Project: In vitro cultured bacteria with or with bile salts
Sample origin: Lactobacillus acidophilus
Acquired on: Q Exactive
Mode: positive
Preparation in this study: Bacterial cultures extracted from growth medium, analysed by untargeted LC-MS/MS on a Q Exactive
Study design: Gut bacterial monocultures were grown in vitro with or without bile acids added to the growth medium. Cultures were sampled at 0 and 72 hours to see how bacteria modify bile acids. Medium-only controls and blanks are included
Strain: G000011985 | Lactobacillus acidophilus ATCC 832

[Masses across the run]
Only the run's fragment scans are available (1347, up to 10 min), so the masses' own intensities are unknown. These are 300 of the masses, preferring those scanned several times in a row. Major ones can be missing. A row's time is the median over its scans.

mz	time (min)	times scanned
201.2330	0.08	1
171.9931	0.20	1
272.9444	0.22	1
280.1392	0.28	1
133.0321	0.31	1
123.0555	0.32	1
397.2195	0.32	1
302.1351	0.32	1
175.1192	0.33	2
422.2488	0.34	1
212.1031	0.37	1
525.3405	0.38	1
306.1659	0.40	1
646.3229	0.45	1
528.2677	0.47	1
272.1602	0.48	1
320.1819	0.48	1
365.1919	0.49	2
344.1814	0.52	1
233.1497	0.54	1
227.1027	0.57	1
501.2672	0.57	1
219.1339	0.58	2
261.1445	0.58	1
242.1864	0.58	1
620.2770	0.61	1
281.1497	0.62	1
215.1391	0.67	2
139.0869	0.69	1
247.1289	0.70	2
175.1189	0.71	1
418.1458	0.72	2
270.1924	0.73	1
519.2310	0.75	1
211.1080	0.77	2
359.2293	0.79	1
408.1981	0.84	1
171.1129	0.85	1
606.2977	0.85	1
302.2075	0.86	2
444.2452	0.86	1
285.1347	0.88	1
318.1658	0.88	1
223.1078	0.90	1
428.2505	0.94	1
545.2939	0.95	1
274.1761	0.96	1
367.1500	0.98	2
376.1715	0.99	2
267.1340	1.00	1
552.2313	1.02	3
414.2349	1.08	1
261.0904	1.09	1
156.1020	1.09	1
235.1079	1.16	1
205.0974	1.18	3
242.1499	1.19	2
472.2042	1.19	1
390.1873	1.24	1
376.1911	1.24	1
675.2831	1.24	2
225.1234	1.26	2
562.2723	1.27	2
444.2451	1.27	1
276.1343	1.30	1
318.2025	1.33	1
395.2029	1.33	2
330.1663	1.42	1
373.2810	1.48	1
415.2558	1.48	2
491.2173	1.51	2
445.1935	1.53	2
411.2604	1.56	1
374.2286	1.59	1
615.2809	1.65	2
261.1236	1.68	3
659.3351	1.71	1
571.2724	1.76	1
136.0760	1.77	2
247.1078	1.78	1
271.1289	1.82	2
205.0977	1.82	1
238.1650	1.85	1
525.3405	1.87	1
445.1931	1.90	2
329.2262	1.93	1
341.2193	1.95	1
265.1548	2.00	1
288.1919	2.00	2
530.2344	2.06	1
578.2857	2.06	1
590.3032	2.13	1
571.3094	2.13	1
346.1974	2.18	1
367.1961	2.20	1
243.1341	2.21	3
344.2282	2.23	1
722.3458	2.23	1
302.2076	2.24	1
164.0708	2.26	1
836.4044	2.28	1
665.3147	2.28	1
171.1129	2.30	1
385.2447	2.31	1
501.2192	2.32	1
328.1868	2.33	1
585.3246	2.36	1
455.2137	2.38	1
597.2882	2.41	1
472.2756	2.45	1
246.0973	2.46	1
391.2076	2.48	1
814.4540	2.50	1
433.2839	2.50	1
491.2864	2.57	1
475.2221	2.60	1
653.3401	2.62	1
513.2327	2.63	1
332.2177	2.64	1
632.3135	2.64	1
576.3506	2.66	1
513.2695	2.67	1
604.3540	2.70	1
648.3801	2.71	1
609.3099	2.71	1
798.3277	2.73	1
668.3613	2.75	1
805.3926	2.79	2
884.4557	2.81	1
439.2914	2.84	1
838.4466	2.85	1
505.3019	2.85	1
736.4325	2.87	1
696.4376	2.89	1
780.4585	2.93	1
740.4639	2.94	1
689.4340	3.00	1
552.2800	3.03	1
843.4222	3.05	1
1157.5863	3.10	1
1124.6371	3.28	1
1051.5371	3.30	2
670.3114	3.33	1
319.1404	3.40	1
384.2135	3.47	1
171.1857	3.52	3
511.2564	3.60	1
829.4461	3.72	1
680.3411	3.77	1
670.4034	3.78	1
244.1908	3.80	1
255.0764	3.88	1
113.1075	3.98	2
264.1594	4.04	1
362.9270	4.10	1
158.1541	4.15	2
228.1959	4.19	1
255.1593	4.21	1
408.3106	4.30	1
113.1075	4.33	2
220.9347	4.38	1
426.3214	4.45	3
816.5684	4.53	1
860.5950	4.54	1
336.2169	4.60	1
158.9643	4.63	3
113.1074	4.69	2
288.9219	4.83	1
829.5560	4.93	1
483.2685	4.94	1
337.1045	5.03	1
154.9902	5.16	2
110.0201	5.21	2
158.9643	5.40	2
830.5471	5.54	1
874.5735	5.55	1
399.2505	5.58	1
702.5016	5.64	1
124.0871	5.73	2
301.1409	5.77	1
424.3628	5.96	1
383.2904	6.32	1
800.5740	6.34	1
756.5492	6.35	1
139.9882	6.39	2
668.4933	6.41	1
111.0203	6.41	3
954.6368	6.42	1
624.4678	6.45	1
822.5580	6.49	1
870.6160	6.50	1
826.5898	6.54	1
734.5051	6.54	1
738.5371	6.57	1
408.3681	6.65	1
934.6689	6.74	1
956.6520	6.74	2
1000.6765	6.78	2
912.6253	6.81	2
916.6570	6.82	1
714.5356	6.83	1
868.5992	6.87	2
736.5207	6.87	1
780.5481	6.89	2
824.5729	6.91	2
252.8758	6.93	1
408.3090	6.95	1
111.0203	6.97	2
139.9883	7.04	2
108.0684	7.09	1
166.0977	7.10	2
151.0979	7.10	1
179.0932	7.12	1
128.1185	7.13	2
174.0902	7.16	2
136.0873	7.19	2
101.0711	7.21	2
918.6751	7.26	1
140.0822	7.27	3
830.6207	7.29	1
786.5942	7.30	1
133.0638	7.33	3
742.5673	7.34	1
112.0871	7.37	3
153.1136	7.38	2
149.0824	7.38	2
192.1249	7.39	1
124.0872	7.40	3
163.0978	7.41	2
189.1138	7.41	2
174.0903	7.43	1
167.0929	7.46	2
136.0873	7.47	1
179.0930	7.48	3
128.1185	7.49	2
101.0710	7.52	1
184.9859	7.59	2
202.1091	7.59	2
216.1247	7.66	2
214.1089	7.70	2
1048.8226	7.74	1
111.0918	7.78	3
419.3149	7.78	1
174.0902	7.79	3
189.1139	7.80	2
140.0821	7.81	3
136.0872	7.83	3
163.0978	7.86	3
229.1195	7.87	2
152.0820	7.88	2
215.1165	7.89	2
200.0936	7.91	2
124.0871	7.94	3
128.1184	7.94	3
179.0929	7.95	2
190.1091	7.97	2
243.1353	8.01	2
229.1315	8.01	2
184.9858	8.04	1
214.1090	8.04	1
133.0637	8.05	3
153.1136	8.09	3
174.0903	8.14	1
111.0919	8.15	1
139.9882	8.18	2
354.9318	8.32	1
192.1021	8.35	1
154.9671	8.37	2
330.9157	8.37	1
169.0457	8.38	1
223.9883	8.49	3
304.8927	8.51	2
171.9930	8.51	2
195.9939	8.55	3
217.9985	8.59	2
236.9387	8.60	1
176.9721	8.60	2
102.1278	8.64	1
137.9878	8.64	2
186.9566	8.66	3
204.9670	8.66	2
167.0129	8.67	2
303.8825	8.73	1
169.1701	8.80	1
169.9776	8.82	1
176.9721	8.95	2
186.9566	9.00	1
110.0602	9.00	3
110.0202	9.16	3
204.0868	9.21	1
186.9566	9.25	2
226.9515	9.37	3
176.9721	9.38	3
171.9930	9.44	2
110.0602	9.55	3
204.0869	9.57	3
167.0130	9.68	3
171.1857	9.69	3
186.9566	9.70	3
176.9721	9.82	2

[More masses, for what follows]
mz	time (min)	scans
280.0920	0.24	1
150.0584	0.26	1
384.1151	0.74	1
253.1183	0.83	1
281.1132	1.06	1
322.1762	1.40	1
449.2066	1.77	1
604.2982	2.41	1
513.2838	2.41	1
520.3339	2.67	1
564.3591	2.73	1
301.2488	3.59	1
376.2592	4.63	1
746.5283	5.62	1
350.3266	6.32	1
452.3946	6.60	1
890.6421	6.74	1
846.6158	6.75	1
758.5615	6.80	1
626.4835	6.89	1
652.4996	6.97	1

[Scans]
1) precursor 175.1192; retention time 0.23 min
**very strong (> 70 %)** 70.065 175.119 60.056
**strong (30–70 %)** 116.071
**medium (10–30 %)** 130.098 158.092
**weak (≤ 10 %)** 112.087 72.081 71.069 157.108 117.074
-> Neutral formula C6H14N4O2 ([M+H]+); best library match Arginine, SMILES N=C(N)NCCCC(N)C(=O)O.
Peak assignments:
- m/z 70.065 C4H8N+
- m/z 72.081 C4H10N+
- m/z 112.087 C5H10N3+ (CH5NO2 lost)
- m/z 116.071 C5H10NO2+ (*CCCC(N)C(=O)O)
- m/z 130.098 C5H12N3O+ (CH3NO lost)
- m/z 157.108 C6H13N4O+ (H2O lost)
- m/z 158.092 C6H12N3O2+ (NH3 lost)
- m/z 175.119 C6H15N4O2+ (precursor)

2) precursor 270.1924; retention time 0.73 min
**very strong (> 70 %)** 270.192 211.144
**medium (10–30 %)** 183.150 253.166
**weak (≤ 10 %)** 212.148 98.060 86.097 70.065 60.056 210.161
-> Tentatively cyclo(L-Leu-Arg), CC(C)CC1NC(=O)C(CCCNC(=N)N)NC1=O or a related isomer (C12H23N5O2, [M+H]+). Confidence 0.51. Likely class: Carboxylic acids and derivatives.
Structure candidates for C12H23N5O2 [M+H]+, most likely first:
- cyclo(L-Leu-Arg), CC(C)CC1NC(=O)C(CCCNC(=N)N)NC1=O: 36%
- CCC(C)C1NC(=O)C(CCCNC(=N)N)NC1=O (in silico): 8%
- none of these: 56%
Peak assignments:
- m/z 70.065 C4H8N+
- m/z 86.097 C5H12N+
- m/z 98.060 C5H8NO+
- m/z 183.150 C10H19N2O+ (C2H5N3O lost)
- m/z 211.144 C11H19N2O2+ (CH5N3 lost)
- m/z 253.166 C12H21N4O2+ (NH3 lost)
- m/z 270.192 C12H24N5O2+ (precursor)

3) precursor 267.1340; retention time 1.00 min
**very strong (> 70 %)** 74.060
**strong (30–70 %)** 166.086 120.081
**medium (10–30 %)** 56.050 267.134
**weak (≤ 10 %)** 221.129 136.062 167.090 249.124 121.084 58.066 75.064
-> Putatively H-Thr-Phe-OH (C13H18N2O4, [M+H]+): C(=O)(O)C(Cc1ccccc1)NC(=O)C(N)C(C)O Regioisomers cannot be ruled out by MS2. Belongs to Carboxylic acids and derivatives.
Peak assignments:
- m/z 56.050 C3H6N+
- m/z 58.066 C3H8N+
- m/z 74.060 C3H8NO+
- m/z 120.081 C8H10N+ phenylalanine immonium
- m/z 166.086 C9H12NO2+ (*NC(Cc1ccccc1)C(=O)O)
- m/z 221.129 C12H17N2O2+ (CH2O2 lost)
- m/z 249.124 C13H17N2O3+ (H2O lost)
- m/z 267.134 C13H19N2O4+ (precursor)

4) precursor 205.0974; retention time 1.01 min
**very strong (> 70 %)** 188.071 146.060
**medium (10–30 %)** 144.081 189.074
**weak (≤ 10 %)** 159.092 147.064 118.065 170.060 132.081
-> Putatively Tryptophan (C11H12N2O2, [M+H]+): NC(Cc1c[nH]c2ccccc12)C(=O)O The spectrum does not separate it from O=C(O)CNCc1c[nH]c2ccccc12. Belongs to Organoheterocyclic compounds / Indoles and derivatives.
Peak assignments:
- m/z 118.065 C8H8N+ (C3H5NO2 lost)
- m/z 132.081 C9H10N+ (C2H3NO2 lost)
- m/z 144.081 C10H10N+ (CH3NO2 lost)
- m/z 146.060 C9H8NO+ (C2H5NO lost)
- m/z 159.092 C10H11N2+ (CH2O2 lost)
- m/z 170.060 C11H8NO+ (H2O + NH3 lost)
- m/z 188.071 C11H10NO2+ (NH3 lost)

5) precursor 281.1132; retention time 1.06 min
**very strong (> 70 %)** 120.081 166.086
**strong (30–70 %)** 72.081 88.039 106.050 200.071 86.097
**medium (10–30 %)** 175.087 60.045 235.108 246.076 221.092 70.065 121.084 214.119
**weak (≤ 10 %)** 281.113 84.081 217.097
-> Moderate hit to Asp-Phe, O=C(O)C(Cc1ccccc1)NC(=O)C(N)CC(=O)O; C13H16N2O5 as [M+H]+. The formula is firmer than the structure. Class: Carboxylic acids and derivatives.
Peak assignments:
- m/z 88.039 C3H6NO2+
- m/z 120.081 C8H10N+
- m/z 166.086 C9H12NO2+
- m/z 175.087 C10H11N2O+
- m/z 200.071 C12H10NO2+
- m/z 217.097 C12H13N2O2+ (CH2O2 + H2O lost)
- m/z 221.092 C11H13N2O3+ (C2H4O2 lost)
- m/z 235.108 C12H15N2O3+ (CH2O2 lost)
- m/z 246.076 C13H12NO4+ (H2O + NH3 lost)
- m/z 281.113 C13H17N2O5+ (precursor)

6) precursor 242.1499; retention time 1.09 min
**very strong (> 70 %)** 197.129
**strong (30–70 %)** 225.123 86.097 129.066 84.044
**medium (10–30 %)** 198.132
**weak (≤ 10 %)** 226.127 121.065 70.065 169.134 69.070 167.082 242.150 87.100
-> Tentatively CC(C)CC1NC(=O)C(CCC(N)=O)NC1=O or a related isomer (C11H19N3O3, [M+H]+). Confidence 0.63. Likely class: Carboxylic acids and derivatives.
Peak assignments:
- m/z 69.070 C5H9+
- m/z 70.065 C4H8N+
- m/z 84.044 C4H6NO+
- m/z 86.097 C5H12N+
- m/z 121.065 C8H9O+
- m/z 129.066 C5H9N2O2+
- m/z 167.082 C8H11N2O2+ (C3H9NO lost)
- m/z 169.134 C9H17N2O+ (C2H3NO2 lost)
- m/z 197.129 C10H17N2O2+ (CH3NO lost)
- m/z 225.123 C11H17N2O3+ (NH3 lost)
- m/z 242.150 C11H20N3O3+ (precursor)

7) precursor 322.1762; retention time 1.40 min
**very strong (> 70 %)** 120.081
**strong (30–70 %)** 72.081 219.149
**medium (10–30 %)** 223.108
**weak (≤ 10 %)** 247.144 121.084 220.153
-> Likely Val-Phe-Gly, CC(C)C(N)C(=O)NC(Cc1ccccc1)C(=O)NCC(=O)O or a close isomer (C16H23N3O4, [M+H]+). Confidence 0.73.
Peak assignments:
- m/z 72.081 C4H10N+
- m/z 120.081 C8H10N+
- m/z 219.149 C13H19N2O+
- m/z 223.108 C11H15N2O3+ (C5H9NO lost)
- m/z 247.144 C14H19N2O2+ (C2H5NO2 lost)

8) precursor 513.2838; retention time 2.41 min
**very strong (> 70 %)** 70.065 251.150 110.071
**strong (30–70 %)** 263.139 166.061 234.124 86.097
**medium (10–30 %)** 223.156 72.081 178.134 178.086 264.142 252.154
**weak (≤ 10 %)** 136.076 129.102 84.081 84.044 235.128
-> Tentatively Angiotensin I/II (5-8), CCC(C)C(N)C(=O)NC(Cc1cnc[nH]1)C(=O)N1CCCC1C(=O)NC(Cc1ccccc1)C(=O)O or a related isomer (C26H36N6O5, [M+H]+). Confidence 0.52.
Peak assignments:
- m/z 70.065 C4H8N+
- m/z 72.081 C4H10N+
- m/z 84.044 C4H6NO+
- m/z 84.081 C5H10N+
- m/z 86.097 C5H12N+
- m/z 110.071 C5H8N3+
- m/z 129.102 C6H13N2O+
- m/z 136.076 C8H10NO+
- m/z 166.061 C7H8N3O2+
- m/z 178.086 C10H12NO2+
- m/z 178.134 C10H16N3+
- m/z 223.156 C11H19N4O+
- m/z 234.124 C12H16N3O2+
- m/z 251.150 C12H19N4O2+
- m/z 263.139 C14H19N2O3+

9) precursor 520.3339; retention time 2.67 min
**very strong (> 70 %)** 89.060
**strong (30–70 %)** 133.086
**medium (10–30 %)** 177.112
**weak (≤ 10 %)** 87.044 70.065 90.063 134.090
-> Neutral formula C22H46O12 ([M+NH4]+); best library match undecaethylene glycol, SMILES C(COCCO)OCCOCCOCCOCCOCCOCCOCCOCCOCCO. Isomers are not excluded. (Organic oxygen compounds / Organooxygen compounds).
Peak assignments:
- m/z 87.044 C4H7O2+
- m/z 89.060 C4H9O2+ (*CCOCCO)
- m/z 133.086 C6H13O3+ (*CCOCCOCCO)
- m/z 177.112 C8H17O4+ (*CCOCCOCCOCCO)

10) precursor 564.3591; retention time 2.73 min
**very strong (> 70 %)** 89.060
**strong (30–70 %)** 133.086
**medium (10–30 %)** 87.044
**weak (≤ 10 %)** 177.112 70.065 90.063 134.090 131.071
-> Level 3: C24H50O13 | [M+NH4]+ | dodecaethylene glycol or isomer | OCCOCCOCCOCCOCCOCCOCCOCCOCCOCCOCCOCCO. Compound class: Organic oxygen compounds / Organooxygen compounds.
Peak assignments:
- m/z 87.044 C4H7O2+
- m/z 89.060 C4H9O2+
- m/z 131.071 C6H11O3+
- m/z 133.086 C6H13O3+
- m/z 177.112 C8H17O4+

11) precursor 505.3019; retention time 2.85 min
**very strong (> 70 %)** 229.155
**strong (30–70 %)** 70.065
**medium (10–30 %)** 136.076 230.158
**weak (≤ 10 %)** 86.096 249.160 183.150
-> Tentatively CCC(C)C(NC(=O)C1CCCN1C(=O)C(NC(=O)C(N)Cc1ccc(O)cc1)C(C)CC)C(=O)O or a related isomer (C26H40N4O6, [M+H]+). Confidence 0.53.
Peak assignments:
- m/z 70.065 C4H8N+
- m/z 86.096 C5H12N+
- m/z 136.076 C8H10NO+
- m/z 229.155 C11H21N2O3+
- m/z 249.160 C14H21N2O2+

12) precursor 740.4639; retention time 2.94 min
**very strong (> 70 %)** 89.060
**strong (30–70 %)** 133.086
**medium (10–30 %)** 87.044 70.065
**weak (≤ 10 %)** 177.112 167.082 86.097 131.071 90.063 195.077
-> Likely HO-PEG16-OH, OCCOCCOCCOCCOCCOCCOCCOCCOCCOCCOCCOCCOCCOCCOCCOCCO (C32H66O17, [M+NH4]+). Confidence 0.82. Likely class: Organooxygen compounds.
Structure candidates for C32H66O17 [M+NH4]+, most likely first:
- HO-PEG16-OH, OCCOCCOCCOCCOCCOCCOCCOCCOCCOCCOCCOCCOCCOCCOCCOCCO: 82%
- none of these: 18%
Peak assignments:
- m/z 87.044 C4H7O2+
- m/z 89.060 C4H9O2+ (*CCOCCO)
- m/z 131.071 C6H11O3+
- m/z 133.086 C6H13O3+ (*CCOCCOCCO)
- m/z 177.112 C8H17O4+ (*CCOCCOCCOCCO)

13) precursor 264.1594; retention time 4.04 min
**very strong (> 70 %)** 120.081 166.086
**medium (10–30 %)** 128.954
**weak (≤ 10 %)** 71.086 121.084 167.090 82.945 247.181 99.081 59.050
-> [M+H]+ of Phe-C6:0 (C15H21NO3); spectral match. c1ccccc1CC(NC(=O)CCCCC)C(=O)O.
Peak assignments:
- m/z 71.086 C5H11+ (*CCCCC)
- m/z 99.081 C6H11O+ (*C(=O)CCCCC)
- m/z 120.081 C8H10N+ phenylalanine immonium
- m/z 166.086 C9H12NO2+ (*NC(Cc1ccccc1)C(=O)O)

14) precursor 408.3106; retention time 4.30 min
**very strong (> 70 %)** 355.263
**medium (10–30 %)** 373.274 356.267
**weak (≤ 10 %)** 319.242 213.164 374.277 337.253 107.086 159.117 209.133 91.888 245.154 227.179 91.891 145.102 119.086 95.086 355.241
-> Tentatively 7alpha-hydroxy-3-oxo-5beta-cholan-24-oate, CC(CCC(=O)O)C1CCC2C3C(O)CC4CC(=O)CCC4(C)C3CCC12C or a related isomer (C24H38O4, [M+NH4]+). Confidence 0.67. Likely class: Steroids and steroid derivatives.
Peak assignments:
- m/z 95.086 C7H11+
- m/z 107.086 C8H11+
- m/z 119.086 C9H11+
- m/z 145.102 C11H13+
- m/z 159.117 C12H15+
- m/z 209.133 C16H17+
- m/z 213.164 C16H21+
- m/z 319.242 C24H31+
- m/z 337.253 C24H33O+
- m/z 355.263 C24H35O2+ (2 H2O + NH3 lost)
- m/z 373.274 C24H37O3+ (H2O + NH3 lost)

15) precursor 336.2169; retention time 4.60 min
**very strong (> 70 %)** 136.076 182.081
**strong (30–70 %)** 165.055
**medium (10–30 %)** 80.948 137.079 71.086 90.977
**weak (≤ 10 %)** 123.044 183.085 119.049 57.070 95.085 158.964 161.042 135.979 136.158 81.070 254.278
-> [M+H]+ of C19H29NO4. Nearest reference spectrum C10:0 N-Acyl Tyrosine, CCCCCCCCCC(=O)NC(Cc1ccc(O)cc1)C(=O)O; the fit is partial, so an isomer is as likely.
Peak assignments:
- m/z 57.070 C4H9+
- m/z 71.086 C5H11+
- m/z 81.070 C6H9+
- m/z 95.085 C7H11+
- m/z 119.049 C8H7O+
- m/z 123.044 C7H7O2+
- m/z 136.076 C8H10NO+
- m/z 165.055 C9H9O3+
- m/z 182.081 C9H12NO3+

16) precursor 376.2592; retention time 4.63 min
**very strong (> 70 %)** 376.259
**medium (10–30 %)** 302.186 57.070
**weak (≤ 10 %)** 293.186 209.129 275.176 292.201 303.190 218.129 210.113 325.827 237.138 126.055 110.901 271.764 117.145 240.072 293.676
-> Likely CC(C)(C)C(=O)Nc1cc(NC(=O)C(C)(C)C)cc(NC(=O)C(C)(C)C)c1 (C21H33N3O3, [M+H]+). Confidence 0.73.
Structure candidates for C21H33N3O3 [M+H]+, most likely first:
- CC(C)(C)C(=O)Nc1cc(NC(=O)C(C)(C)C)cc(NC(=O)C(C)(C)C)c1: 73%
- none of these: 27%
Peak assignments:
- m/z 57.070 C4H9+ (*C(C)(C)C)
- m/z 126.055 C6H8NO2+
- m/z 209.129 C11H17N2O2+
- m/z 210.113 C11H16NO3+
- m/z 218.129 C12H16N3O+
- m/z 275.176 C16H23N2O2+ (*c1cc(NC(=O)C(C)(C)C)cc(NC(=O)C(C)(C)C)c1)
- m/z 293.186 C16H25N2O3+ (C5H9N lost)
- m/z 302.186 C17H24N3O2+ (C4H10O lost)
- m/z 376.259 C21H34N3O3+ (precursor)

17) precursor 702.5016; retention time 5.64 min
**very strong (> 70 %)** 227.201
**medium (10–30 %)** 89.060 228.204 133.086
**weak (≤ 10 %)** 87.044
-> Likely CCCCCCCCCCCC(=O)OCCOCCOCCOCCOCCOCCOCCOCCOCCOCCOCCO or a close isomer (C34H68O13, [M+NH4]+). Confidence 0.75.
Peak assignments:
- m/z 89.060 C4H9O2+
- m/z 133.086 C6H13O3+
- m/z 227.201 C14H27O2+

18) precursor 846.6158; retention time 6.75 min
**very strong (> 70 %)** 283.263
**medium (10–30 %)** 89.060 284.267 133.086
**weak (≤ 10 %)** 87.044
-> Likely CCCCCCCCCCCCCCCC(=O)OCCOCCOCCOCCOCCOCCOCCOCCOCCOCCOCCOCCOCCO or a close isomer (C42H84O15, [M+NH4]+). Confidence 0.74.
Peak assignments:
- m/z 87.044 C4H7O2+
- m/z 89.060 C4H9O2+
- m/z 133.086 C6H13O3+
- m/z 283.263 C18H35O2+

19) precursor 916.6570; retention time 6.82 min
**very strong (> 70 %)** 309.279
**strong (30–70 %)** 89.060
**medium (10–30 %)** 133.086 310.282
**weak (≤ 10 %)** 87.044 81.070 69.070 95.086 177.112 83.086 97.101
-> Likely CCCCCCCCC=CCCCCCCCC(=O)OCCOCCOCCOCCOCCOCCOCCOCCOCCOCCOCCOCCOCCOCCO or a close isomer (C46H90O16, [M+NH4]+). Confidence 0.73.
Peak assignments:
- m/z 69.070 C5H9+
- m/z 81.070 C6H9+
- m/z 83.086 C6H11+
- m/z 87.044 C4H7O2+
- m/z 89.060 C4H9O2+
- m/z 95.086 C7H11+
- m/z 133.086 C6H13O3+
- m/z 177.112 C8H17O4+
- m/z 309.279 C20H37O2+

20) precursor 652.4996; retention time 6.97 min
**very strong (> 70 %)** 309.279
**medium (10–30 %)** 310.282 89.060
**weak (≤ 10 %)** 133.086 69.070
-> Tentatively CCCCCCCCC=CCCCCCCCC(=O)OCCOCCOCCOCCOCCOCCOCCOCCO or a related isomer (C34H66O10, [M+NH4]+). Confidence 0.59.
Peak assignments:
- m/z 309.279 C20H37O2+

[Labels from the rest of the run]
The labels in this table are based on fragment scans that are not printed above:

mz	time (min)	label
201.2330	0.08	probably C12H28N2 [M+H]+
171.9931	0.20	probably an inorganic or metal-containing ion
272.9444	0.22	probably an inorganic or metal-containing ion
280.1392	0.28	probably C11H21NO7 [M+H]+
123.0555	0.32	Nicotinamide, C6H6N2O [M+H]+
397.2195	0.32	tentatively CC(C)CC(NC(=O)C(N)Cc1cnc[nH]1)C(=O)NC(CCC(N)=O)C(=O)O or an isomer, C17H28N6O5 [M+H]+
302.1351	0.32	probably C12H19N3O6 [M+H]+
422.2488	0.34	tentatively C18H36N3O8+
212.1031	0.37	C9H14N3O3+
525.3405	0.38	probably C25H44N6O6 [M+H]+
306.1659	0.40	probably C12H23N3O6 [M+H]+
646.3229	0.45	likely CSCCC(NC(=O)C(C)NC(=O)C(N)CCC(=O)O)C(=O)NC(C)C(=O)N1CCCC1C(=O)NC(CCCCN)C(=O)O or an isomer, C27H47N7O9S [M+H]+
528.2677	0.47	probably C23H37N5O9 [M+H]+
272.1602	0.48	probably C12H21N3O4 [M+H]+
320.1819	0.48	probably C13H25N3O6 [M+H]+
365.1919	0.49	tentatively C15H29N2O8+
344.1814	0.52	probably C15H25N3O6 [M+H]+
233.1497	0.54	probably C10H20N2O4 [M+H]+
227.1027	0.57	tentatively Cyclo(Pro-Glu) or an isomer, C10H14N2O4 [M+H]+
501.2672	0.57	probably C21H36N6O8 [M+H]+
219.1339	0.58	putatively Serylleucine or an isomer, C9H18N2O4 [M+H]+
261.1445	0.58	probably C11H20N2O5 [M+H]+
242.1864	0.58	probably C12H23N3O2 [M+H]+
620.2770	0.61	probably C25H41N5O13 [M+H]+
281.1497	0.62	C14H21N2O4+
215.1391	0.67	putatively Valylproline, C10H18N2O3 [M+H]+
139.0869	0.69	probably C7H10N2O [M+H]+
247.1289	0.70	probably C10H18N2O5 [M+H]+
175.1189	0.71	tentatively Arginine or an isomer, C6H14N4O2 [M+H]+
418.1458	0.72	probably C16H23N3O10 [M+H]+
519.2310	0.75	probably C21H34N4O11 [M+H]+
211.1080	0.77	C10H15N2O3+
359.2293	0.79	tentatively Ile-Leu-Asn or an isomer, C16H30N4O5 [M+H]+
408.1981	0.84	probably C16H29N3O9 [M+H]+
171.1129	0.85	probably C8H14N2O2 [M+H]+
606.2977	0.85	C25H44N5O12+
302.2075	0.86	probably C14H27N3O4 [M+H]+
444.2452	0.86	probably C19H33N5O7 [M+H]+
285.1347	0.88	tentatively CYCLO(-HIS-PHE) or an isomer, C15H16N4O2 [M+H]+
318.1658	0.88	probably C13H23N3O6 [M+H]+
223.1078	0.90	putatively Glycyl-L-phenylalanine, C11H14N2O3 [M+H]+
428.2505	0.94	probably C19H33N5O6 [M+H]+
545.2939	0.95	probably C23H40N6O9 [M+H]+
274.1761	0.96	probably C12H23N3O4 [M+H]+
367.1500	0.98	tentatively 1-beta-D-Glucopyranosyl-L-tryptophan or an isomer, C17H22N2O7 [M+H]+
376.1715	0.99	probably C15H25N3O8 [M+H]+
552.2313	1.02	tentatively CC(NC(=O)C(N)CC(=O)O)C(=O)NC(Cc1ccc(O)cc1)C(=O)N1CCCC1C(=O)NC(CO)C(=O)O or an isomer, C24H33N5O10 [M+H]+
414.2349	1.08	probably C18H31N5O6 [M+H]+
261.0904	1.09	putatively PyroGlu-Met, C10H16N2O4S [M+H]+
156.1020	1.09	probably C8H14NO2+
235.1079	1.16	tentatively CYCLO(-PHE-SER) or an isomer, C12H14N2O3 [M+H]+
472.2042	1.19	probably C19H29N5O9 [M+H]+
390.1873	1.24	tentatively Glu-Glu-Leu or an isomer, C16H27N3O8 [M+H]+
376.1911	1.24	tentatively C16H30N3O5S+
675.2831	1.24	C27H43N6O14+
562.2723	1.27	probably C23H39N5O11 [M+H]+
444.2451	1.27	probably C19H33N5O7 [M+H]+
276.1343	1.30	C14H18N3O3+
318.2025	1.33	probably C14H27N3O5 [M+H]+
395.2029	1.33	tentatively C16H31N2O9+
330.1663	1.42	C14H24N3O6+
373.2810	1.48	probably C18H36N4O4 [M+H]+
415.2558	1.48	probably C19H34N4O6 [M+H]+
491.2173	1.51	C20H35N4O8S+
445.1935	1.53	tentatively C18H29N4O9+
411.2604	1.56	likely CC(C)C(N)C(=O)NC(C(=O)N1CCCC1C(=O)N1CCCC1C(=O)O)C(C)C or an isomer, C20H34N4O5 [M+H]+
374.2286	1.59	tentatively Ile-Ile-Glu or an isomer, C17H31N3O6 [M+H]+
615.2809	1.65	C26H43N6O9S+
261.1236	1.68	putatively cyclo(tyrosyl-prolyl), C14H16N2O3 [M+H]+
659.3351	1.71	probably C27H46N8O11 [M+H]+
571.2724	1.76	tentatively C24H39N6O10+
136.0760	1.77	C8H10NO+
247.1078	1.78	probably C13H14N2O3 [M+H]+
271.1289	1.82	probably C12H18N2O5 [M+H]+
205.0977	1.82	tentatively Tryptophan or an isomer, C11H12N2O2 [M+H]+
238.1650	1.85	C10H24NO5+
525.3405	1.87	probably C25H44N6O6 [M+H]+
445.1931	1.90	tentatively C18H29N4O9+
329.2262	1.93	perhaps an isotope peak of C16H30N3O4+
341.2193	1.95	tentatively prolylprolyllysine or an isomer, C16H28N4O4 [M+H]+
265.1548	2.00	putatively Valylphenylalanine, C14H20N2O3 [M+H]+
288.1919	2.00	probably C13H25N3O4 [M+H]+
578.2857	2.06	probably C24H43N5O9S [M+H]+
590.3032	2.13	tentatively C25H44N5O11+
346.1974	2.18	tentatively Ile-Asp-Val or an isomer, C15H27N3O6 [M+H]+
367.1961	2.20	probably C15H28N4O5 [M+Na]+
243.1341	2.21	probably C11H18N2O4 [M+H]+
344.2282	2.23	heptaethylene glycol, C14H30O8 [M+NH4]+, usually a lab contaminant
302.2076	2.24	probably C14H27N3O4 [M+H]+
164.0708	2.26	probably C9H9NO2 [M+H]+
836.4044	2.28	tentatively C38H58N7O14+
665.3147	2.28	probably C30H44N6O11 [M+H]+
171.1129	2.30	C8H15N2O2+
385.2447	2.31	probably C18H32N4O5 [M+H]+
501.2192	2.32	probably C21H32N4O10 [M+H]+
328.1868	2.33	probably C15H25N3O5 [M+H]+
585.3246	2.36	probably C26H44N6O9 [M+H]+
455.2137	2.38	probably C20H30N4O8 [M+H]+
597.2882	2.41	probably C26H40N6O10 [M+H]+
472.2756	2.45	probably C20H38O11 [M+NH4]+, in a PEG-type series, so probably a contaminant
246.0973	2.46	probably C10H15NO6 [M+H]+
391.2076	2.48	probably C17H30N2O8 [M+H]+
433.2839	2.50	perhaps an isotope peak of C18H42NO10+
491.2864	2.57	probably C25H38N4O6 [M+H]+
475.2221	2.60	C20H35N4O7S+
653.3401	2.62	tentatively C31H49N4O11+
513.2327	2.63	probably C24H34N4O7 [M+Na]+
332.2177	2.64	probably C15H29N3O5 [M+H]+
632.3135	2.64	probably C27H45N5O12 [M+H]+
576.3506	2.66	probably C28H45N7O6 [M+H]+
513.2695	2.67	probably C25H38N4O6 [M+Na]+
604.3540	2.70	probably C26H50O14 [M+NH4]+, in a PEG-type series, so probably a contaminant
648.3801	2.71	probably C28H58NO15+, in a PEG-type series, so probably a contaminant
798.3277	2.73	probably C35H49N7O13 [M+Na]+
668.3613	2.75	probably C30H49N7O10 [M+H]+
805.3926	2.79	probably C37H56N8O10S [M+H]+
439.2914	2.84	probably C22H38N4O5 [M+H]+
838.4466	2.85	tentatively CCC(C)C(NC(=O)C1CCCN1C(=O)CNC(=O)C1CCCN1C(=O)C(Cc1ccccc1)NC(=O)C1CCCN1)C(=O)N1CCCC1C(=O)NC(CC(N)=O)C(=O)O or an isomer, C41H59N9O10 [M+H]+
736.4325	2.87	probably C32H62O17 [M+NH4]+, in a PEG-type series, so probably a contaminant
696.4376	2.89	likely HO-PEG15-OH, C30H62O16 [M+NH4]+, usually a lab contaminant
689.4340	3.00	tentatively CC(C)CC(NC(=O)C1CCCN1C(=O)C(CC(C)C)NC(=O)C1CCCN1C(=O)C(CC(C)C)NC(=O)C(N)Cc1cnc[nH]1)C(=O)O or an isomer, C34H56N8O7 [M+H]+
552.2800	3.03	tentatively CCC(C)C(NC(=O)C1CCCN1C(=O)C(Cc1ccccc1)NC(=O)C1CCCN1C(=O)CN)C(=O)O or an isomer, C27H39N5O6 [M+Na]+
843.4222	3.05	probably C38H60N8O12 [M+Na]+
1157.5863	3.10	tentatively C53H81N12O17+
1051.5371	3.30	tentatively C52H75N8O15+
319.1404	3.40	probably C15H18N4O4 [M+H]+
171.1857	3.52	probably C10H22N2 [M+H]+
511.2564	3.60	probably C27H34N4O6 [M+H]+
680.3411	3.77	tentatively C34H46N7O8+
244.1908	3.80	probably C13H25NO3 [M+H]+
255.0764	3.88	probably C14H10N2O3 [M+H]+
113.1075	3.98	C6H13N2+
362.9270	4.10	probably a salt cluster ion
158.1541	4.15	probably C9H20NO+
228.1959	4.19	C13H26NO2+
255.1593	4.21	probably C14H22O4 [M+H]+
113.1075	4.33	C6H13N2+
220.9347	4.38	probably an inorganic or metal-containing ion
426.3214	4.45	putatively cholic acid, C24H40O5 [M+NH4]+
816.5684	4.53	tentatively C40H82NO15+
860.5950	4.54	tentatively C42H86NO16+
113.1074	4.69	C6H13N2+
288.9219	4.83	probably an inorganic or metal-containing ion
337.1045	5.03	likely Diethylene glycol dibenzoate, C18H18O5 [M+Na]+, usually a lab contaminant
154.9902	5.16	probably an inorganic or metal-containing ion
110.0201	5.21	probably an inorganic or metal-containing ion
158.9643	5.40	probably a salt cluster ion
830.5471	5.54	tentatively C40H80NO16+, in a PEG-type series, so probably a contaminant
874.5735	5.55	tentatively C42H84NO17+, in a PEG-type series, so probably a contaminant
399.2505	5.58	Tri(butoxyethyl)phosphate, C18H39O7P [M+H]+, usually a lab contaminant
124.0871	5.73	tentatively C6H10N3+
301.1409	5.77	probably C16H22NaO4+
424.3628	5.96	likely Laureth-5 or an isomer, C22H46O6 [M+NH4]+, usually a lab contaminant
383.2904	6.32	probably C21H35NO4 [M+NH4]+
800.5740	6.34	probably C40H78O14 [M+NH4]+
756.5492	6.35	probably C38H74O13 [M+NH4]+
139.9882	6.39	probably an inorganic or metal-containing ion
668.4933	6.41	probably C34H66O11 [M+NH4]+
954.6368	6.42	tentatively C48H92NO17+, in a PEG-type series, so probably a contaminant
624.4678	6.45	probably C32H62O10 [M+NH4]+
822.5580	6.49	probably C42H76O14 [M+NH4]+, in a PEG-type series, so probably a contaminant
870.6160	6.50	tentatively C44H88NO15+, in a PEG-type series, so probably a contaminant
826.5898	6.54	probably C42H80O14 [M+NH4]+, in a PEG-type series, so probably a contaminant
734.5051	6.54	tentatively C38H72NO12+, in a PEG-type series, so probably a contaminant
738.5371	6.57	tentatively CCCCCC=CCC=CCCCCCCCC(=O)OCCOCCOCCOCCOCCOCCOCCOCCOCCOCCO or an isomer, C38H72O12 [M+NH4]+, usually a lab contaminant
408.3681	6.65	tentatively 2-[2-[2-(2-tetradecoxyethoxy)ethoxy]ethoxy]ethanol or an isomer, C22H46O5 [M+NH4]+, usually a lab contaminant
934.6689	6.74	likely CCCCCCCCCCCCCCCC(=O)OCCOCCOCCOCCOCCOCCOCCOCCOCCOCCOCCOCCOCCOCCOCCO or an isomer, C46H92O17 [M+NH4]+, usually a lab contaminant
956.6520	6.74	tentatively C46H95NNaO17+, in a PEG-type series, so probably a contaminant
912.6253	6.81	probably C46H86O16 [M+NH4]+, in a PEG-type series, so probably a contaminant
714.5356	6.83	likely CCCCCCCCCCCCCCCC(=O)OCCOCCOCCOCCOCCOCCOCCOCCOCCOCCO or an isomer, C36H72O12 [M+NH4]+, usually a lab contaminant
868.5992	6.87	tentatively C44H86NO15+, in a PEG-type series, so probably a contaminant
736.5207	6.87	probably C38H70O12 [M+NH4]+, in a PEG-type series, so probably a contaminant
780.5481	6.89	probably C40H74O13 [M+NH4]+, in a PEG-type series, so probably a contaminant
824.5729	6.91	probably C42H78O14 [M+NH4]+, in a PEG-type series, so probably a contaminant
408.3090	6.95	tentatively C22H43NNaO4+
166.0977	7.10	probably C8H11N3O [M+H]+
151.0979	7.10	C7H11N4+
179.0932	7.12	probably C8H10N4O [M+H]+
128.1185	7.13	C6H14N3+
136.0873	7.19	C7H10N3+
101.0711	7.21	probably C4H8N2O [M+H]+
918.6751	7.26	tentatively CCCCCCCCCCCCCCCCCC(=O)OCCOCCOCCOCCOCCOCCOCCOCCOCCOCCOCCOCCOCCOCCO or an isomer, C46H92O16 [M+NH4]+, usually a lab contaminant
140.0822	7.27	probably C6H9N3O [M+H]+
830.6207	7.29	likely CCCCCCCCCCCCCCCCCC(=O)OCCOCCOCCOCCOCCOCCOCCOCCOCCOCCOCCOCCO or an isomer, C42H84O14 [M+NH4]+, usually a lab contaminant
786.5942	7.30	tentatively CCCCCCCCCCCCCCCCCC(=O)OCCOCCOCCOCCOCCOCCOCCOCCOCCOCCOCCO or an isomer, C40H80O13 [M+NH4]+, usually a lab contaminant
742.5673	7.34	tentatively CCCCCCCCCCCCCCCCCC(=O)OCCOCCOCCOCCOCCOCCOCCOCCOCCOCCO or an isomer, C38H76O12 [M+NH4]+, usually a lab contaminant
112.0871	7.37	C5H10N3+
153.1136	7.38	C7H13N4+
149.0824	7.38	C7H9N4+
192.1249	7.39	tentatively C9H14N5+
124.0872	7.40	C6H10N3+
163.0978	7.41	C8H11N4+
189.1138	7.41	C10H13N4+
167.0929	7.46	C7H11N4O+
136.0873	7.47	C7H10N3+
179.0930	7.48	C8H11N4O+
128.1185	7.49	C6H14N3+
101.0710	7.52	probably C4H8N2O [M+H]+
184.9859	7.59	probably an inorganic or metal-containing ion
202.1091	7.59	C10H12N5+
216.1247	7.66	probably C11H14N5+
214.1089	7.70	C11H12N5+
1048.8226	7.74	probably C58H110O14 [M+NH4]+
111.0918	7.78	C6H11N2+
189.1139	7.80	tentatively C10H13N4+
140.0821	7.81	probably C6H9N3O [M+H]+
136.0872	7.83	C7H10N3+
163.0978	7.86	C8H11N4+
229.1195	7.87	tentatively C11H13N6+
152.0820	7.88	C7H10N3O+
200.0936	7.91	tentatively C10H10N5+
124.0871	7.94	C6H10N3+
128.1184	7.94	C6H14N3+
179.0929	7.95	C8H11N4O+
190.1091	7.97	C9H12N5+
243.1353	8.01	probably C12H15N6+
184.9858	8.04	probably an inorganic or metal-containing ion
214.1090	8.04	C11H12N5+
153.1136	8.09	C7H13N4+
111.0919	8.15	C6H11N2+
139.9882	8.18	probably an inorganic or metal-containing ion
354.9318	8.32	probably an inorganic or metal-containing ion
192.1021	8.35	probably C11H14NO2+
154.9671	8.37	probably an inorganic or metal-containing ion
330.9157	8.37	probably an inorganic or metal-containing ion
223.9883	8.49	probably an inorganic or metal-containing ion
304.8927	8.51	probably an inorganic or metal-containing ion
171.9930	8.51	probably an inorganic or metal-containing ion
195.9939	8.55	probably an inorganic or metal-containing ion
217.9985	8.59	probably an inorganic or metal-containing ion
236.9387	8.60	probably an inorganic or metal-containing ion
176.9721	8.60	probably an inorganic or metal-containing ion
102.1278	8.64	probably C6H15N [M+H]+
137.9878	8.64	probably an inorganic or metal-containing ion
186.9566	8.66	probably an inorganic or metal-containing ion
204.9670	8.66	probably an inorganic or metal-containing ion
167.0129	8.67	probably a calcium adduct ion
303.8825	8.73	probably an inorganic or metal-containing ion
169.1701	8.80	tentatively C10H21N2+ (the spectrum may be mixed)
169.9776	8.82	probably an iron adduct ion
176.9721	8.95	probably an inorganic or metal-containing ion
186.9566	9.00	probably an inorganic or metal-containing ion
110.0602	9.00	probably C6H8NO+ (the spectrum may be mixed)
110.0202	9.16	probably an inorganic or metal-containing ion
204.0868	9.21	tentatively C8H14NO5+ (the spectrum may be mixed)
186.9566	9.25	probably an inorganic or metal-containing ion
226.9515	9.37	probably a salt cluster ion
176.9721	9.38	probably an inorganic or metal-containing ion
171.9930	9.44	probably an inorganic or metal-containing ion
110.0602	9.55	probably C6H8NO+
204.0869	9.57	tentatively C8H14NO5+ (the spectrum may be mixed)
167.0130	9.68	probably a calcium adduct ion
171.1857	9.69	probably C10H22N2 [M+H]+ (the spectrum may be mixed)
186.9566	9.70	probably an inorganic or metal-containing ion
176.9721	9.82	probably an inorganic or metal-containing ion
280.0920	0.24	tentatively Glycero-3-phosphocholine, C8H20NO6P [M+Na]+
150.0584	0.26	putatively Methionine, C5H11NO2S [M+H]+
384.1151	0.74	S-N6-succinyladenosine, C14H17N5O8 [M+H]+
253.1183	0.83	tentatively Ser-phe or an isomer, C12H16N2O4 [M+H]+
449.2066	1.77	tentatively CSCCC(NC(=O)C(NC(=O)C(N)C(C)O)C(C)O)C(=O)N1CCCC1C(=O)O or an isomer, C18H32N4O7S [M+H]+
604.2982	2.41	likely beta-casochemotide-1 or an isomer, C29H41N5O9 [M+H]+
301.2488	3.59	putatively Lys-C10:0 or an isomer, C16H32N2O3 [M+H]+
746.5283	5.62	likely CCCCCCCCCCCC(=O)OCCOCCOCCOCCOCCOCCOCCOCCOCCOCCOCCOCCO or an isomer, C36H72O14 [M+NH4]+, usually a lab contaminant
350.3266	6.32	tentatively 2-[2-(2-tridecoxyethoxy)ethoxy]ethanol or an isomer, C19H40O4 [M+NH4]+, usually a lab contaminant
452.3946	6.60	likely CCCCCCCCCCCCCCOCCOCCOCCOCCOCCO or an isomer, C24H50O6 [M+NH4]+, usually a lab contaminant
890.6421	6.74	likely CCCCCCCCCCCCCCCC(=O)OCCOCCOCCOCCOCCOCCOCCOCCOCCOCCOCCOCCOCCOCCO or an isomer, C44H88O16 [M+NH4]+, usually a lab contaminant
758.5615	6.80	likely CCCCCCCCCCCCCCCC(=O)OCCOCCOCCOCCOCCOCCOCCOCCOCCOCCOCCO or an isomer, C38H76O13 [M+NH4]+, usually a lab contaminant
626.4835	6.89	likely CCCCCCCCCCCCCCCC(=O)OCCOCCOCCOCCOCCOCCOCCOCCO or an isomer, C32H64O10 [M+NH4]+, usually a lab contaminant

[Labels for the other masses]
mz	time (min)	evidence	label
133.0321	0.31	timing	probably [M+H-NH3]+ of the molecule that gives 150.0584 (putatively Methionine)
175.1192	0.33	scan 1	putatively Arginine, C6H14N4O2 [M+H]+
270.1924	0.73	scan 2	tentatively cyclo(L-Leu-Arg) or an isomer, C12H23N5O2 [M+H]+
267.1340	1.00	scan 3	putatively H-Thr-Phe-OH, C13H18N2O4 [M+H]+
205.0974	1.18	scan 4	putatively Tryptophan or an isomer, C11H12N2O2 [M+H]+
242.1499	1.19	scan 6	tentatively CC(C)CC1NC(=O)C(CCC(N)=O)NC1=O or an isomer, C11H19N3O3 [M+H]+
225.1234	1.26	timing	probably [M+H-NH3]+ of the molecule that gives 242.1499 (tentatively CC(C)CC1NC(=O)C(CCC(N)=O)NC1=O or an isomer)
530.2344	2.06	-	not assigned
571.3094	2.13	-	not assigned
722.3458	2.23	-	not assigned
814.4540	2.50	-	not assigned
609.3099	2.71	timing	probably [M+Na]+ of the molecule that gives 604.3540 (C26H50O14), in a PEG-type series, so probably a contaminant
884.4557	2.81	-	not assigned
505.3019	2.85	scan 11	tentatively CCC(C)C(NC(=O)C1CCCN1C(=O)C(NC(=O)C(N)Cc1ccc(O)cc1)C(C)CC)C(=O)O or an isomer, C26H40N4O6 [M+H]+
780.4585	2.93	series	probably an ethoxylated polymer, one of a series 44.026 Da apart in neutral mass
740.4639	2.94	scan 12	likely HO-PEG16-OH, C32H66O17 [M+NH4]+, usually a lab contaminant
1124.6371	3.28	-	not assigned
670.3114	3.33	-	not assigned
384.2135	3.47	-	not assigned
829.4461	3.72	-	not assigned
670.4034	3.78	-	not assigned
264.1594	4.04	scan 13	putatively Phe-C6:0, C15H21NO3 [M+H]+
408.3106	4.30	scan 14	tentatively 7alpha-hydroxy-3-oxo-5beta-cholan-24-oate or an isomer, C24H38O4 [M+NH4]+
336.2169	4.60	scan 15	tentatively C10:0 N-Acyl Tyrosine or an isomer, C19H29NO4 [M+H]+
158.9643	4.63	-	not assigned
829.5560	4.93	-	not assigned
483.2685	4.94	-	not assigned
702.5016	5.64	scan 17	likely CCCCCCCCCCCC(=O)OCCOCCOCCOCCOCCOCCOCCOCCOCCOCCOCCO or an isomer, C34H68O13 [M+NH4]+, usually a lab contaminant
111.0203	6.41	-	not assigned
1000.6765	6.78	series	probably an ethoxylated polymer, one of a series 44.026 Da apart in neutral mass
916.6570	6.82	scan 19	likely CCCCCCCCC=CCCCCCCCC(=O)OCCOCCOCCOCCOCCOCCOCCOCCOCCOCCOCCOCCOCCOCCO or an isomer, C46H90O16 [M+NH4]+, usually a lab contaminant
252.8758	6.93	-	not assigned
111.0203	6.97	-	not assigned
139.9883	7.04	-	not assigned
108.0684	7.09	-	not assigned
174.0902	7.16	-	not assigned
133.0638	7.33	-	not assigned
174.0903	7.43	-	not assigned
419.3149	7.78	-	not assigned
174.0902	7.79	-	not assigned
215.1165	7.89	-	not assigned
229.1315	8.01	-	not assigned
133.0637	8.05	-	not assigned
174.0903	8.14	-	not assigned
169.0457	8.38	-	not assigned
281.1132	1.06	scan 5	tentatively Asp-Phe or an isomer, C13H16N2O5 [M+H]+
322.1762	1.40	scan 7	likely Val-Phe-Gly or an isomer, C16H23N3O4 [M+H]+
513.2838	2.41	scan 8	tentatively Angiotensin I/II (5-8) or an isomer, C26H36N6O5 [M+H]+
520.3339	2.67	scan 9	putatively undecaethylene glycol, C22H46O12 [M+NH4]+, usually a lab contaminant
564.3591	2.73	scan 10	tentatively dodecaethylene glycol or an isomer, C24H50O13 [M+NH4]+, usually a lab contaminant
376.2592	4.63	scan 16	likely CC(C)(C)C(=O)Nc1cc(NC(=O)C(C)(C)C)cc(NC(=O)C(C)(C)C)c1, C21H33N3O3 [M+H]+, usually a lab contaminant
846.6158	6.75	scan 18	likely CCCCCCCCCCCCCCCC(=O)OCCOCCOCCOCCOCCOCCOCCOCCOCCOCCOCCOCCOCCO or an isomer, C42H84O15 [M+NH4]+, usually a lab contaminant
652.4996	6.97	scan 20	tentatively CCCCCCCCC=CCCCCCCCC(=O)OCCOCCOCCOCCOCCOCCOCCOCCO or an isomer, C34H66O10 [M+NH4]+, usually a lab contaminant

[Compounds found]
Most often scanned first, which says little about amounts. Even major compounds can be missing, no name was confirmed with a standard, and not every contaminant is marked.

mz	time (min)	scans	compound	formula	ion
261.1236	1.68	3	putatively cyclo(tyrosyl-prolyl)	C14H16N2O3	[M+H]+
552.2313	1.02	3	tentatively CC(NC(=O)C(N)CC(=O)O)C(=O)NC(Cc1ccc(O)cc1)C(=O)N1CCCC1C(=O)NC(CO)C(=O)O or an isomer	C24H33N5O10	[M+H]+
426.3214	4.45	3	putatively cholic acid	C24H40O5	[M+NH4]+
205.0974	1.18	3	putatively Tryptophan or an isomer	C11H12N2O2	[M+H]+
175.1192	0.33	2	putatively Arginine	C6H14N4O2	[M+H]+
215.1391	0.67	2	putatively Valylproline	C10H18N2O3	[M+H]+
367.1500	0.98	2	tentatively 1-beta-D-Glucopyranosyl-L-tryptophan or an isomer	C17H22N2O7	[M+H]+
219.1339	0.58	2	putatively Serylleucine or an isomer	C9H18N2O4	[M+H]+
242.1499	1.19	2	tentatively CC(C)CC1NC(=O)C(CCC(N)=O)NC1=O or an isomer	C11H19N3O3	[M+H]+
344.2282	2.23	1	heptaethylene glycol, usually a lab contaminant	C14H30O8	[M+NH4]+
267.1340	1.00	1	putatively H-Thr-Phe-OH	C13H18N2O4	[M+H]+
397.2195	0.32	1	tentatively CC(C)CC(NC(=O)C(N)Cc1cnc[nH]1)C(=O)NC(CCC(N)=O)C(=O)O or an isomer	C17H28N6O5	[M+H]+
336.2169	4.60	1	tentatively C10:0 N-Acyl Tyrosine or an isomer	C19H29NO4	[M+H]+
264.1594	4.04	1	putatively Phe-C6:0	C15H21NO3	[M+H]+
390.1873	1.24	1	tentatively Glu-Glu-Leu or an isomer	C16H27N3O8	[M+H]+
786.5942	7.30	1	tentatively CCCCCCCCCCCCCCCCCC(=O)OCCOCCOCCOCCOCCOCCOCCOCCOCCOCCOCCO or an isomer, usually a lab contaminant	C40H80O13	[M+NH4]+
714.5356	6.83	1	likely CCCCCCCCCCCCCCCC(=O)OCCOCCOCCOCCOCCOCCOCCOCCOCCOCCO or an isomer, usually a lab contaminant	C36H72O12	[M+NH4]+
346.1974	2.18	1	tentatively Ile-Asp-Val or an isomer	C15H27N3O6	[M+H]+
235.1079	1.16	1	tentatively CYCLO(-PHE-SER) or an isomer	C12H14N2O3	[M+H]+
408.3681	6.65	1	tentatively 2-[2-[2-(2-tetradecoxyethoxy)ethoxy]ethoxy]ethanol or an isomer, usually a lab contaminant	C22H46O5	[M+NH4]+
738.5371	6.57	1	tentatively CCCCCC=CCC=CCCCCCCCC(=O)OCCOCCOCCOCCOCCOCCOCCOCCOCCOCCO or an isomer, usually a lab contaminant	C38H72O12	[M+NH4]+
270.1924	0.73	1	tentatively cyclo(L-Leu-Arg) or an isomer	C12H23N5O2	[M+H]+
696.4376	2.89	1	likely HO-PEG15-OH, usually a lab contaminant	C30H62O16	[M+NH4]+
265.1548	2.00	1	putatively Valylphenylalanine	C14H20N2O3	[M+H]+
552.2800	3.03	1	tentatively CCC(C)C(NC(=O)C1CCCN1C(=O)C(Cc1ccccc1)NC(=O)C1CCCN1C(=O)CN)C(=O)O or an isomer	C27H39N5O6	[M+Na]+
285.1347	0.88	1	tentatively CYCLO(-HIS-PHE) or an isomer	C15H16N4O2	[M+H]+
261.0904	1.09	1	putatively PyroGlu-Met	C10H16N2O4S	[M+H]+
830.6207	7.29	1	likely CCCCCCCCCCCCCCCCCC(=O)OCCOCCOCCOCCOCCOCCOCCOCCOCCOCCOCCOCCO or an isomer, usually a lab contaminant	C42H84O14	[M+NH4]+
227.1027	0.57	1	tentatively Cyclo(Pro-Glu) or an isomer	C10H14N2O4	[M+H]+
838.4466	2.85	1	tentatively CCC(C)C(NC(=O)C1CCCN1C(=O)CNC(=O)C1CCCN1C(=O)C(Cc1ccccc1)NC(=O)C1CCCN1)C(=O)N1CCCC1C(=O)NC(CC(N)=O)C(=O)O or an isomer	C41H59N9O10	[M+H]+
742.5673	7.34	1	tentatively CCCCCCCCCCCCCCCCCC(=O)OCCOCCOCCOCCOCCOCCOCCOCCOCCOCCO or an isomer, usually a lab contaminant	C38H76O12	[M+NH4]+
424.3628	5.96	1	likely Laureth-5 or an isomer, usually a lab contaminant	C22H46O6	[M+NH4]+
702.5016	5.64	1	likely CCCCCCCCCCCC(=O)OCCOCCOCCOCCOCCOCCOCCOCCOCCOCCOCCO or an isomer, usually a lab contaminant	C34H68O13	[M+NH4]+
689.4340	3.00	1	tentatively CC(C)CC(NC(=O)C1CCCN1C(=O)C(CC(C)C)NC(=O)C1CCCN1C(=O)C(CC(C)C)NC(=O)C(N)Cc1cnc[nH]1)C(=O)O or an isomer	C34H56N8O7	[M+H]+
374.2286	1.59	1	tentatively Ile-Ile-Glu or an isomer	C17H31N3O6	[M+H]+
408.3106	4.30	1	tentatively 7alpha-hydroxy-3-oxo-5beta-cholan-24-oate or an isomer	C24H38O4	[M+NH4]+
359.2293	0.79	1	tentatively Ile-Leu-Asn or an isomer	C16H30N4O5	[M+H]+
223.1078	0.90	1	putatively Glycyl-L-phenylalanine	C11H14N2O3	[M+H]+
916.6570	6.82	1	likely CCCCCCCCC=CCCCCCCCC(=O)OCCOCCOCCOCCOCCOCCOCCOCCOCCOCCOCCOCCOCCOCCO or an isomer, usually a lab contaminant	C46H90O16	[M+NH4]+
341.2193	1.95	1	tentatively prolylprolyllysine or an isomer	C16H28N4O4	[M+H]+
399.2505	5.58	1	Tri(butoxyethyl)phosphate, usually a lab contaminant	C18H39O7P	[M+H]+
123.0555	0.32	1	Nicotinamide	C6H6N2O	[M+H]+
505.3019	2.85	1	tentatively CCC(C)C(NC(=O)C1CCCN1C(=O)C(NC(=O)C(N)Cc1ccc(O)cc1)C(C)CC)C(=O)O or an isomer	C26H40N4O6	[M+H]+
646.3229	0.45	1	likely CSCCC(NC(=O)C(C)NC(=O)C(N)CCC(=O)O)C(=O)NC(C)C(=O)N1CCCC1C(=O)NC(CCCCN)C(=O)O or an isomer	C27H47N7O9S	[M+H]+
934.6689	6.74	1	likely CCCCCCCCCCCCCCCC(=O)OCCOCCOCCOCCOCCOCCOCCOCCOCCOCCOCCOCCOCCOCCOCCO or an isomer, usually a lab contaminant	C46H92O17	[M+NH4]+
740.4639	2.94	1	likely HO-PEG16-OH, usually a lab contaminant	C32H66O17	[M+NH4]+
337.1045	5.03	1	likely Diethylene glycol dibenzoate, usually a lab contaminant	C18H18O5	[M+Na]+
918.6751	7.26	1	tentatively CCCCCCCCCCCCCCCCCC(=O)OCCOCCOCCOCCOCCOCCOCCOCCOCCOCCOCCOCCOCCOCCO or an isomer, usually a lab contaminant	C46H92O16	[M+NH4]+
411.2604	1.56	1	likely CC(C)C(N)C(=O)NC(C(=O)N1CCCC1C(=O)N1CCCC1C(=O)O)C(C)C or an isomer	C20H34N4O5	[M+H]+
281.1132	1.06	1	tentatively Asp-Phe or an isomer	C13H16N2O5	[M+H]+
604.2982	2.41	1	likely beta-casochemotide-1 or an isomer	C29H41N5O9	[M+H]+
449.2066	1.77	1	tentatively CSCCC(NC(=O)C(NC(=O)C(N)C(C)O)C(C)O)C(=O)N1CCCC1C(=O)O or an isomer	C18H32N4O7S	[M+H]+
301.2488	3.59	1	putatively Lys-C10:0 or an isomer	C16H32N2O3	[M+H]+
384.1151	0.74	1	S-N6-succinyladenosine	C14H17N5O8	[M+H]+
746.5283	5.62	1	likely CCCCCCCCCCCC(=O)OCCOCCOCCOCCOCCOCCOCCOCCOCCOCCOCCOCCO or an isomer, usually a lab contaminant	C36H72O14	[M+NH4]+
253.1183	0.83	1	tentatively Ser-phe or an isomer	C12H16N2O4	[M+H]+
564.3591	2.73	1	tentatively dodecaethylene glycol or an isomer, usually a lab contaminant	C24H50O13	[M+NH4]+
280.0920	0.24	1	tentatively Glycero-3-phosphocholine	C8H20NO6P	[M+Na]+
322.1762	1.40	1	likely Val-Phe-Gly or an isomer	C16H23N3O4	[M+H]+
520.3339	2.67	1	putatively undecaethylene glycol, usually a lab contaminant	C22H46O12	[M+NH4]+
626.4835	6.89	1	likely CCCCCCCCCCCCCCCC(=O)OCCOCCOCCOCCOCCOCCOCCOCCO or an isomer, usually a lab contaminant	C32H64O10	[M+NH4]+
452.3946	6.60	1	likely CCCCCCCCCCCCCCOCCOCCOCCOCCOCCO or an isomer, usually a lab contaminant	C24H50O6	[M+NH4]+
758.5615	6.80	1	likely CCCCCCCCCCCCCCCC(=O)OCCOCCOCCOCCOCCOCCOCCOCCOCCOCCOCCO or an isomer, usually a lab contaminant	C38H76O13	[M+NH4]+
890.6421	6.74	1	likely CCCCCCCCCCCCCCCC(=O)OCCOCCOCCOCCOCCOCCOCCOCCOCCOCCOCCOCCOCCOCCO or an isomer, usually a lab contaminant	C44H88O16	[M+NH4]+
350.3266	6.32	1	tentatively 2-[2-(2-tridecoxyethoxy)ethoxy]ethanol or an isomer, usually a lab contaminant	C19H40O4	[M+NH4]+
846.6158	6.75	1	likely CCCCCCCCCCCCCCCC(=O)OCCOCCOCCOCCOCCOCCOCCOCCOCCOCCOCCOCCOCCO or an isomer, usually a lab contaminant	C42H84O15	[M+NH4]+
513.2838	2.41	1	tentatively Angiotensin I/II (5-8) or an isomer	C26H36N6O5	[M+H]+
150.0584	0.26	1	putatively Methionine	C5H11NO2S	[M+H]+
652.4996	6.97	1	tentatively CCCCCCCCC=CCCCCCCCC(=O)OCCOCCOCCOCCOCCOCCOCCOCCO or an isomer, usually a lab contaminant	C34H66O10	[M+NH4]+
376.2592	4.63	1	likely CC(C)(C)C(=O)Nc1cc(NC(=O)C(C)(C)C)cc(NC(=O)C(C)(C)C)c1, usually a lab contaminant	C21H33N3O3	[M+H]+